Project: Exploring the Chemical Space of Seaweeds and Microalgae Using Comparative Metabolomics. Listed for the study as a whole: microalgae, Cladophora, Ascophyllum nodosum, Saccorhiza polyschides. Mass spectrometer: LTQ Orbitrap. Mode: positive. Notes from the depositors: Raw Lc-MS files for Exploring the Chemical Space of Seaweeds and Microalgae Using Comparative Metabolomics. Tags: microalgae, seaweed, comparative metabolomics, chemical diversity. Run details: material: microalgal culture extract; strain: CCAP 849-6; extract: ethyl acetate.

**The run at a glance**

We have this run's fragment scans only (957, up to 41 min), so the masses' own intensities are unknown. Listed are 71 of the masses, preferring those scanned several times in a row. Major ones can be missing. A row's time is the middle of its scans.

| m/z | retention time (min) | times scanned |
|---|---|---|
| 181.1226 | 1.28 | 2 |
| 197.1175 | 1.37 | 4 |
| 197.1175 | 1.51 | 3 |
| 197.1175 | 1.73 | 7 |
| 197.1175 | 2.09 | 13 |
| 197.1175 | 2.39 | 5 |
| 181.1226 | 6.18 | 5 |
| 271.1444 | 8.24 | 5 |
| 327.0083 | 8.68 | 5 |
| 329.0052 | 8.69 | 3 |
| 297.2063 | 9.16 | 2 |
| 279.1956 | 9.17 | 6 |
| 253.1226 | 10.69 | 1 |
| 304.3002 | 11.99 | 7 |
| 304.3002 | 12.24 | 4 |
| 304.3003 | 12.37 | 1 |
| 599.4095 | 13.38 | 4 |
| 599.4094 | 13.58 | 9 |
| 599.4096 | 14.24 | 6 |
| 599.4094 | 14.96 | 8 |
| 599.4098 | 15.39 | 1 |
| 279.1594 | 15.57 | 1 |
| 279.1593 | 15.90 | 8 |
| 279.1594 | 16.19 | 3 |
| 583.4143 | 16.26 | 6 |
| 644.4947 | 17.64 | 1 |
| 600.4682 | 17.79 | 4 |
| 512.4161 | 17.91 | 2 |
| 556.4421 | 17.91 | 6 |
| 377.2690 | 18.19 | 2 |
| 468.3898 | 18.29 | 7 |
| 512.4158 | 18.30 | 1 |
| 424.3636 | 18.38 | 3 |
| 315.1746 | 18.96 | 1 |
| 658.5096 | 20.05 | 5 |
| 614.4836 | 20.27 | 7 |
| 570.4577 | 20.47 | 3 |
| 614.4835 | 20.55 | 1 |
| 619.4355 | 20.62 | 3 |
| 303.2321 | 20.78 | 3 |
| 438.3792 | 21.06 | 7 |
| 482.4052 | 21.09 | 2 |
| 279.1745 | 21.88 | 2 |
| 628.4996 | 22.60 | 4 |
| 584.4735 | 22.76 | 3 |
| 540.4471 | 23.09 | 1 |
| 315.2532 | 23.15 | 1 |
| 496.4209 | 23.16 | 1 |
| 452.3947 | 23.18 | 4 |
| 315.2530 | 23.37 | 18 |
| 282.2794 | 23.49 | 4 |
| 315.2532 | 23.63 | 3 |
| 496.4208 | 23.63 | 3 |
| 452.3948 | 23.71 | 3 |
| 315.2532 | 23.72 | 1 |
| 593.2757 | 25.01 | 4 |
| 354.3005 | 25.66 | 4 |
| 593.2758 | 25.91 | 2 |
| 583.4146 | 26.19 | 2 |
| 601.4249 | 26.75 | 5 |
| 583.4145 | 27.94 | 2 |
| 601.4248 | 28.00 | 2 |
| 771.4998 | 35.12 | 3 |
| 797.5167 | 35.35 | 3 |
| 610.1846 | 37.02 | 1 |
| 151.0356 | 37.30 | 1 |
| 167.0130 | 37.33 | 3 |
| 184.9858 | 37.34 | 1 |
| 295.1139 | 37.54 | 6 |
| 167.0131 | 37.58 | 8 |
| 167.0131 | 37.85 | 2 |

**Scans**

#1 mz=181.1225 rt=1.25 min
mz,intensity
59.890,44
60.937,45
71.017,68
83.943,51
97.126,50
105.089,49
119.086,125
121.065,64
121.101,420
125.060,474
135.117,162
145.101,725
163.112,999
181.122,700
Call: Likely formula C11H16O2 ([M+H]+, ion C11H17O2+). (p = 0.80).
Candidates for C11H16O2 [M+H]+, with the chance of each:
0.34 Dihydroactinidiolide, CC1(C)CCCC2(C)OC(=O)C=C12
0.05 4-(4-methylpent-3-enyl)-2,3-dihydropyran-6-one, CC(C)=CCCC1=CC(=O)OCC1
0.61 not listed
Peak formulas, by exact mass:
119.086 = C9H11+ (loss of C2H6O2)
121.065 = C8H9O+ (loss of C3H8O)
121.101 = C9H13+ (loss of C2H4O2)
125.060 = C7H9O2+ (loss of C4H8)
135.117 = C10H15+ (loss of CH2O2)
145.101 = C11H13+ (loss of 2 H2O)
163.112 = C11H15O+ (loss of H2O)
181.122 = precursor

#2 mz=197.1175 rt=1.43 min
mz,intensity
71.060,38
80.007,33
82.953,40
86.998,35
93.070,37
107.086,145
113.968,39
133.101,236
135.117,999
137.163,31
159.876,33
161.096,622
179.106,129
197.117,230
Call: [M+H]+ of C11H16O3. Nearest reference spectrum Loliolide, C1C(O)CC2(C)OC(=O)C=C2C1(C)C; the fit is partial, so an isomer is as likely. Class: Benzofurans.
Peak formulas, by exact mass:
93.070 = C7H9+
107.086 = C8H11+ (loss of C3H6O3)
133.101 = C10H13+ (loss of CH2O2 + H2O)
135.117 = C10H15+ (loss of CH2O3)
161.096 = C11H13O+ (loss of 2 H2O)
179.106 = C11H15O2+ (loss of H2O)
197.117 = precursor

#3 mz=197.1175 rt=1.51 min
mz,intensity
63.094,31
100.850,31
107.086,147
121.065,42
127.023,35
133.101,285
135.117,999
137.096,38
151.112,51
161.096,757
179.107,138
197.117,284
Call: Tentative: Loliolide (C11H16O3, [M+H]+), CC1(C)CC(O)CC2(C)OC(=O)C=C12, or a close isomer. Belongs to Organoheterocyclic compounds > Benzofurans.
Peak formulas, by exact mass:
107.086 = C8H11+ (loss of C3H6O3)
121.065 = C8H9O+ (loss of C3H8O2)
133.101 = C10H13+ (loss of CH2O2 + H2O)
135.117 = C10H15+ (loss of CH2O3)
137.096 = C9H13O+ (loss of C2H4O2)
151.112 = C10H15O+ (loss of CH2O2)
161.096 = C11H13O+ (loss of 2 H2O)
179.107 = C11H15O2+ (loss of H2O)
197.117 = precursor

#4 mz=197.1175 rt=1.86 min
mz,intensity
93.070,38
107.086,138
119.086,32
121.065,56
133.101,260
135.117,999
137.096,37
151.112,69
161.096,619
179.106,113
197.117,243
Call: C11H16O3, [M+H]+: Loliolide or an isomer (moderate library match). CC1(C)CC(O)CC2(C)OC(=O)C=C12. Class: Benzofurans.
Peak formulas, by exact mass:
93.070 = C7H9+
107.086 = C8H11+ (loss of C3H6O3)
119.086 = C9H11+ (loss of C2H6O3)
121.065 = C8H9O+ (loss of C3H8O2)
133.101 = C10H13+ (loss of CH2O2 + H2O)
135.117 = C10H15+ (loss of CH2O3)
137.096 = C9H13O+ (loss of C2H4O2)
151.112 = C10H15O+ (loss of CH2O2)
161.096 = C11H13O+ (loss of 2 H2O)
179.106 = C11H15O2+ (loss of H2O)
197.117 = precursor

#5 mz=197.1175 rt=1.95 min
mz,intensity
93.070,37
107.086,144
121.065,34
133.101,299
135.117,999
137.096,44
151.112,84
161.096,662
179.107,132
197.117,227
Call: [M+H]+ of C11H16O3. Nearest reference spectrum Loliolide, CC1(C)CC(O)CC2(C)OC(=O)C=C12; the fit is partial, so an isomer is as likely. Compound class: Organoheterocyclic compounds / Benzofurans.
Peak formulas, by exact mass:
93.070 = C7H9+
107.086 = C8H11+ (loss of C3H6O3)
121.065 = C8H9O+ (loss of C3H8O2)
133.101 = C10H13+ (loss of CH2O2 + H2O)
135.117 = C10H15+ (loss of CH2O3)
137.096 = C9H13O+ (loss of C2H4O2)
151.112 = C10H15O+ (loss of CH2O2)
161.096 = C11H13O+ (loss of 2 H2O)
179.107 = C11H15O2+ (loss of H2O)
197.117 = precursor

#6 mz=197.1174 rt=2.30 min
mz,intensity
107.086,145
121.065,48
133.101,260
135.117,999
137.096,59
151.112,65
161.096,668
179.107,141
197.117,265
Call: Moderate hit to Loliolide, CC1(C)CC(O)CC2(C)OC(=O)C=C12; C11H16O3 as [M+H]+. The formula is firmer than the structure. (Organoheterocyclic compounds > Benzofurans).
Peak formulas, by exact mass:
107.086 = C8H11+ (loss of C3H6O3)
121.065 = C8H9O+ (loss of C3H8O2)
133.101 = C10H13+ (loss of CH2O2 + H2O)
135.117 = C10H15+ (loss of CH2O3)
137.096 = C9H13O+ (loss of C2H4O2)
151.112 = C10H15O+ (loss of CH2O2)
161.096 = C11H13O+ (loss of 2 H2O)
179.107 = C11H15O2+ (loss of H2O)
197.117 = precursor

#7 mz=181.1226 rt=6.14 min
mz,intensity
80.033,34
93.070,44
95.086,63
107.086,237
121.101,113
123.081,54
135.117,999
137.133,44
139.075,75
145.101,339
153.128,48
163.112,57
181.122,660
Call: Likely Dihydroactinidiolide, CC1(C)CCCC2(C)OC(=O)C=C12 (C11H16O2, [M+H]+). (p = 0.81). Likely class: Benzofurans.
Candidates for C11H16O2 [M+H]+, with the chance of each:
0.81 Dihydroactinidiolide, CC1(C)CCCC2(C)OC(=O)C=C12
0.19 not listed
Peak formulas, by exact mass:
93.070 = C7H9+ (loss of C4H8O2)
95.086 = C7H11+ (loss of C4H6O2)
107.086 = C8H11+ (loss of C3H6O2)
121.101 = C9H13+ (loss of C2H4O2)
123.081 = C8H11O+ (loss of C3H6O)
135.117 = C10H15+ (loss of CH2O2)
137.133 = C10H17+ (loss of CO2)
139.075 = C8H11O2+ (loss of C3H6)
145.101 = C11H13+ (loss of 2 H2O)
153.128 = C10H17O+ (loss of CO)
163.112 = C11H15O+ (loss of H2O)
181.122 = precursor

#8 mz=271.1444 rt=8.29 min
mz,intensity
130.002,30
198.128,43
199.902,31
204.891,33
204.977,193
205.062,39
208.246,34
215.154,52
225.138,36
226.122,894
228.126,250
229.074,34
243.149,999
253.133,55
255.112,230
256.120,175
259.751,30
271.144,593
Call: Likely formula C16H18N2O2 ([M+H]+, ion C16H19N2O2+). (p = 0.91).
Peak formulas, by exact mass:
198.128 = C14H16N+ (loss of C2H3NO2)
215.154 = C14H19N2+ (loss of C2O2)
226.122 = C15H16NO+ (loss of CH3NO)
243.149 = C15H19N2O+ (loss of CO)
253.133 = C16H17N2O+ (loss of H2O)
255.112 = C15H15N2O2+ (loss of CH4)
256.120 = C15H16N2O2+•
271.144 = precursor

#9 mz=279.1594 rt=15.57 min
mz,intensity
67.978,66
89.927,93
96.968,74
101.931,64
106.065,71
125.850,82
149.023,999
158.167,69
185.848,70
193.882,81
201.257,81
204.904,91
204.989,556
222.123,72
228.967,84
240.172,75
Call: Likely formula C16H22O4 ([M+H]+, ion C16H23O4+). (p = 0.79). Likely class: Benzene and substituted derivatives.
Candidates for C16H22O4 [M+H]+, with the chance of each:
0.09 Diisobutyl phthalate, CC(C)COC(=O)c1ccccc1C(=O)OCC(C)C
0.03 Octyl hydrogen phthalate, CCCCCCCCOC(=O)c1ccccc1C(=O)O
0.88 not listed
Peak formulas, by exact mass:
149.023 = C8H5O3+

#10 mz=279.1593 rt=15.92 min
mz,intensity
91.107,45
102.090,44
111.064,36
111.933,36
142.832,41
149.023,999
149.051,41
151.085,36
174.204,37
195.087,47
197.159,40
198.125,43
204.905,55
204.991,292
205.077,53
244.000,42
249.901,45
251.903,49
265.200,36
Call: Likely formula C16H22O4 ([M+H]+, ion C16H23O4+). (p = 0.79). Likely class: Benzene and substituted derivatives.
Peak formulas, by exact mass:
149.023 = C8H5O3+

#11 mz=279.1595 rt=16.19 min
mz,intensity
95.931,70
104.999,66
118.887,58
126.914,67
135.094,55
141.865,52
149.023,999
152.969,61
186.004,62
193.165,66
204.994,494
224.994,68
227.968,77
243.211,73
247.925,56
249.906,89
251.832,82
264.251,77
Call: Likely formula C16H22O4 ([M+H]+, ion C16H23O4+). (p = 0.77). Likely class: Benzene and substituted derivatives.
Candidates for C16H22O4 [M+H]+, with the chance of each:
0.07 Diisobutyl phthalate, CC(C)COC(=O)c1ccccc1C(=O)OCC(C)C
0.03 Octyl hydrogen phthalate, CCCCCCCCOC(=O)c1ccccc1C(=O)O
0.90 not listed
Peak formulas, by exact mass:
149.023 = C8H5O3+

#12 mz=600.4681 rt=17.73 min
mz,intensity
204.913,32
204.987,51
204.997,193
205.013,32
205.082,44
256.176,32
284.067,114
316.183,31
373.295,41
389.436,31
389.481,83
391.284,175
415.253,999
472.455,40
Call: Likely Polidocanol, CCCCCCCCCCCCOCCOCCOCCOCCOCCOCCOCCOCCOCCO or a close isomer (C30H62O10, [M+NH4]+). (p = 0.79).
Candidates for C30H62O10 [M+NH4]+, with the chance of each:
0.34 Polidocanol, CCCCCCCCCCCCOCCOCCOCCOCCOCCOCCOCCOCCOCCO
0.66 not listed
Peak formulas, by exact mass:
415.253 = C18H39O10+

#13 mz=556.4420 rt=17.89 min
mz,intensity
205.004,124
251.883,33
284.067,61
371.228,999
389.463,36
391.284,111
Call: Likely formula C28H58O9 ([M+NH4]+, ion C28H62NO9+). (p = 0.90). Likely class: Organooxygen compounds.
Candidates for C28H58O9 [M+NH4]+, with the chance of each:
0.49 Octaethylene glycol monododecyl ether, CCCCCCCCCCCCOCCOCCOCCOCCOCCOCCOCCOCCO
0.51 not listed
Peak formulas, by exact mass:
371.228 = C16H35O9+

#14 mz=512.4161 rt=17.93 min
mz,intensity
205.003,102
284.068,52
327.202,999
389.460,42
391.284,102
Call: Likely formula C26H54O8 ([M+NH4]+, ion C26H58NO8+). (p = 0.83).
Candidates for C26H54O8 [M+NH4]+, with the chance of each:
0.48 Dodecylheptaglycol, CCCCCCCCCCCCOCCOCCOCCOCCOCCOCCOCCO
0.03 CCCCCCCC(CCCC)OCCOCCOCCOCCOCCOCCOCCO
0.49 not listed
Peak formulas, by exact mass:
327.202 = C14H31O8+

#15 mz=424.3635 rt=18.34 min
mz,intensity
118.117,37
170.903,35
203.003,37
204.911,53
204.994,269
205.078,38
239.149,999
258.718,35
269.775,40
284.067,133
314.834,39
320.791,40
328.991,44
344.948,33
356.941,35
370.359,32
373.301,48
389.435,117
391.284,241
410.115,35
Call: Likely Laureth-5, CCCCCCCCCCCCOCCOCCOCCOCCOCCO or a close isomer (C22H46O6, [M+NH4]+). (p = 0.81).
Peak formulas, by exact mass:
239.149 = C10H23O6+

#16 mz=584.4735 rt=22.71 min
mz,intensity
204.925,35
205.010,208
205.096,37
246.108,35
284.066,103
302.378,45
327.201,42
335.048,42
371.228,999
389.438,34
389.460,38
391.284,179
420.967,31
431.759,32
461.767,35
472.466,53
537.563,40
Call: Likely formula C30H62O9 ([M+NH4]+, ion C30H66NO9+). (p = 0.75).
Candidates for C30H62O9 [M+NH4]+, with the chance of each:
0.44 CCCCCCCCCCCCCCOCCOCCOCCOCCOCCOCCOCCOCCO
0.56 not listed
Peak formulas, by exact mass:
327.201 = C14H31O8+
371.228 = C16H35O9+

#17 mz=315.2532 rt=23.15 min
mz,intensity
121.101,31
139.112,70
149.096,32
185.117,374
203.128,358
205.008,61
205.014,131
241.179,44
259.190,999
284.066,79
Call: Likely Dibutyl sebacate, CCCCOC(=O)CCCCCCCCC(=O)OCCCC (C18H34O4, [M+H]+). (p = 0.85). Likely class: Fatty Acyls.
Candidates for C18H34O4 [M+H]+, with the chance of each:
0.85 Dibutyl sebacate, CCCCOC(=O)CCCCCCCCC(=O)OCCCC
0.15 not listed
Peak formulas, by exact mass:
139.112 = C9H15O+
185.117 = C10H17O3+
203.128 = C10H19O4+
241.179 = C14H25O3+ (piece *C(=O)CCCCCCCCC(=O)OCCCC)
259.190 = C14H27O4+ (piece *OC(=O)CCCCCCCCC(=O)OCCCC)

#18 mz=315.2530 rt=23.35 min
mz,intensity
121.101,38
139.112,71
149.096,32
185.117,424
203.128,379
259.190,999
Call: Putatively Dibutyl sebacate (C18H34O4, [M+H]+): CCCCOC(=O)CCCCCCCCC(=O)OCCCC Isomers are not excluded. Belongs to Lipids and lipid-like molecules / Fatty Acyls.
Peak formulas, by exact mass:
121.101 = C9H13+
139.112 = C9H15O+
149.096 = C10H13O+
185.117 = C10H17O3+
203.128 = C10H19O4+
259.190 = C14H27O4+ (piece *OC(=O)CCCCCCCCC(=O)OCCCC)

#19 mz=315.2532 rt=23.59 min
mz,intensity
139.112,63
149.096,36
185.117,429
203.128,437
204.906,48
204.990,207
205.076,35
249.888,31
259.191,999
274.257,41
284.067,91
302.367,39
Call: Likely Dibutyl sebacate, CCCCOC(=O)CCCCCCCCC(=O)OCCCC (C18H34O4, [M+H]+). (p = 0.83). Likely class: Fatty Acyls.
Candidates for C18H34O4 [M+H]+, with the chance of each:
0.83 Dibutyl sebacate, CCCCOC(=O)CCCCCCCCC(=O)OCCCC
0.17 not listed
Peak formulas, by exact mass:
139.112 = C9H15O+
185.117 = C10H17O3+
203.128 = C10H19O4+
259.191 = C14H27O4+ (piece *OC(=O)CCCCCCCCC(=O)OCCCC)

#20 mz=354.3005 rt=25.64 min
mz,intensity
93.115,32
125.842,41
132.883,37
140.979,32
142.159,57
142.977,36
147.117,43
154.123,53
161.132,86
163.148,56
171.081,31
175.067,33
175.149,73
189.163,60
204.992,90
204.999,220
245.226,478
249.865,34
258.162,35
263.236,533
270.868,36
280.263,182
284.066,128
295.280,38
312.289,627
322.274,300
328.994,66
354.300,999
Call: Likely formula C21H39NO3 ([M+H]+, ion C21H40NO3+). (p = 0.93). Likely class: Fatty Acyls.
Peak formulas, by exact mass:
142.159 = C9H20N+
147.117 = C11H15+
154.123 = C9H16NO+
161.132 = C12H17+
163.148 = C12H19+
175.149 = C13H19+
189.163 = C14H21+
245.226 = C18H29+
263.236 = C18H31O+ (loss of C3H9NO2)
280.263 = C18H34NO+ (loss of C3H6O2)
312.289 = C19H38NO2+ (loss of C2H2O)
322.274 = C20H36NO2+ (loss of CH4O)
354.300 = precursor

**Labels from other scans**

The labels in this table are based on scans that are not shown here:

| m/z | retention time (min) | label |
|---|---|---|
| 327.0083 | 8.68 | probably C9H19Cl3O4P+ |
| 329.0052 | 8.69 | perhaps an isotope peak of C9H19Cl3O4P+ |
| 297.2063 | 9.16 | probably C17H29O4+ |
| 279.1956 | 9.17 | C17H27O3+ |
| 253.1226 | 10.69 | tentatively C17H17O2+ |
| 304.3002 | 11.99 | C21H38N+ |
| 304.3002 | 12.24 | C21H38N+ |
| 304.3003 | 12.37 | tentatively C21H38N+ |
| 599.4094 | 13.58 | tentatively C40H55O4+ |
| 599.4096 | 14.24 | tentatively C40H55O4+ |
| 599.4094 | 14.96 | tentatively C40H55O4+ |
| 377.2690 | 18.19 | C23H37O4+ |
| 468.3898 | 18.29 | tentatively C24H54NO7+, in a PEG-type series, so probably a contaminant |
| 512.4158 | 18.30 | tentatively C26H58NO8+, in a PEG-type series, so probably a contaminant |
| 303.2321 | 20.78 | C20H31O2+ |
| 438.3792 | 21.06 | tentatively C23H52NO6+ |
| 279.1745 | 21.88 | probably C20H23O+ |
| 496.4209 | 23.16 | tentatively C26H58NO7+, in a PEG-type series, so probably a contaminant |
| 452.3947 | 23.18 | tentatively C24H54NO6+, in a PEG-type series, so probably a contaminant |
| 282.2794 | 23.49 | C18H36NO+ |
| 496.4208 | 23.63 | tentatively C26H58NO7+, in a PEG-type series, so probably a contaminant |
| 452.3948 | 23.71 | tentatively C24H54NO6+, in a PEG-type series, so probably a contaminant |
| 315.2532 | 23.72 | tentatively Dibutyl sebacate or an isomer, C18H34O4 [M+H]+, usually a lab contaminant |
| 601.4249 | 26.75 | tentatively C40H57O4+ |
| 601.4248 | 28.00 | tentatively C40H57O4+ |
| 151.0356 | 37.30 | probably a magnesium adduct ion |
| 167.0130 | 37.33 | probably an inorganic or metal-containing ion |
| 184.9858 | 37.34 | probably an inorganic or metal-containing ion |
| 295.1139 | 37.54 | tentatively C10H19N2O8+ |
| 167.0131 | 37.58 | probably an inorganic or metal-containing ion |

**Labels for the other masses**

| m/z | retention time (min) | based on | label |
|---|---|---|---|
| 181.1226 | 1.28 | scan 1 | probably C11H16O2 [M+H]+ |
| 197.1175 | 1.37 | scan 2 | tentatively Loliolide or an isomer, C11H16O3 [M+H]+ |
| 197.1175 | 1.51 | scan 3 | tentatively Loliolide or an isomer, C11H16O3 [M+H]+ |
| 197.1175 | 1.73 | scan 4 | tentatively Loliolide or an isomer, C11H16O3 [M+H]+ |
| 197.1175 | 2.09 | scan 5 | tentatively Loliolide or an isomer, C11H16O3 [M+H]+ |
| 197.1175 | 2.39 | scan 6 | tentatively Loliolide or an isomer, C11H16O3 [M+H]+ |
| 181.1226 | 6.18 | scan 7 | likely Dihydroactinidiolide, C11H16O2 [M+H]+ |
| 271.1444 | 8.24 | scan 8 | probably C16H18N2O2 [M+H]+ |
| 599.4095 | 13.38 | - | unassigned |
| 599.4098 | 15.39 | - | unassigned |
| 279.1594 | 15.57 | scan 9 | probably C16H22O4 [M+H]+ |
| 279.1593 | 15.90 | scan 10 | probably C16H22O4 [M+H]+ |
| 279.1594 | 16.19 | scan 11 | probably C16H22O4 [M+H]+ |
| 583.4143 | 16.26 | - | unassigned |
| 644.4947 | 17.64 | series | probably an ethoxylated polymer, one of a series with steps of C2H4O |
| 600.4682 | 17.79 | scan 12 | likely Polidocanol or an isomer, C30H62O10 [M+NH4]+, usually a lab contaminant |
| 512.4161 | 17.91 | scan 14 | probably C26H54O8 [M+NH4]+, in a PEG-type series, so probably a contaminant |
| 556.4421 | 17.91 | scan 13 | probably C28H58O9 [M+NH4]+, in a PEG-type series, so probably a contaminant |
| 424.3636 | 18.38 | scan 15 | likely Laureth-5 or an isomer, C22H46O6 [M+NH4]+, usually a lab contaminant |
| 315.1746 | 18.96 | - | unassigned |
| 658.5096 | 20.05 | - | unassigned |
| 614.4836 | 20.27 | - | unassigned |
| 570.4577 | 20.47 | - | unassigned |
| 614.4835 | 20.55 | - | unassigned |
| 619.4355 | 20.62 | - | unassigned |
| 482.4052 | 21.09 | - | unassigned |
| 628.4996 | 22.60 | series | probably an ethoxylated polymer, one of a series with steps of C2H4O |
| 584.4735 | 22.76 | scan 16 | probably C30H62O9 [M+NH4]+, in a PEG-type series, so probably a contaminant |
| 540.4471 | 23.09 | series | probably an ethoxylated polymer, one of a series with steps of C2H4O |
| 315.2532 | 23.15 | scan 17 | likely Dibutyl sebacate, C18H34O4 [M+H]+, usually a lab contaminant |
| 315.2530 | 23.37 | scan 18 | putatively Dibutyl sebacate, C18H34O4 [M+H]+, usually a lab contaminant |
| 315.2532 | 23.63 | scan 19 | likely Dibutyl sebacate, C18H34O4 [M+H]+, usually a lab contaminant |
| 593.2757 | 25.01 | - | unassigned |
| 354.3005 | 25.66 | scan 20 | probably C21H39NO3 [M+H]+ |
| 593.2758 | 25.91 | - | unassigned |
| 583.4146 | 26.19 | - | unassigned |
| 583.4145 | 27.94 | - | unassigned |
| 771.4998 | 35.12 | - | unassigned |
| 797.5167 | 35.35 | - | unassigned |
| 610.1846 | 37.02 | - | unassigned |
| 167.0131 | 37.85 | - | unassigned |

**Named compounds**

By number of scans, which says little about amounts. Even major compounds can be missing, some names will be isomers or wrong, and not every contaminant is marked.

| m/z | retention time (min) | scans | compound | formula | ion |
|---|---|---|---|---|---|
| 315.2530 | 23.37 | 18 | putatively Dibutyl sebacate, usually a lab contaminant | C18H34O4 | [M+H]+ |
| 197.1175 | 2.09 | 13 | tentatively Loliolide or an isomer | C11H16O3 | [M+H]+ |
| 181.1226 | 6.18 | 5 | likely Dihydroactinidiolide | C11H16O2 | [M+H]+ |
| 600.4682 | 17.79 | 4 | likely Polidocanol or an isomer, usually a lab contaminant | C30H62O10 | [M+NH4]+ |
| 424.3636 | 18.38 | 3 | likely Laureth-5 or an isomer, usually a lab contaminant | C22H46O6 | [M+NH4]+ |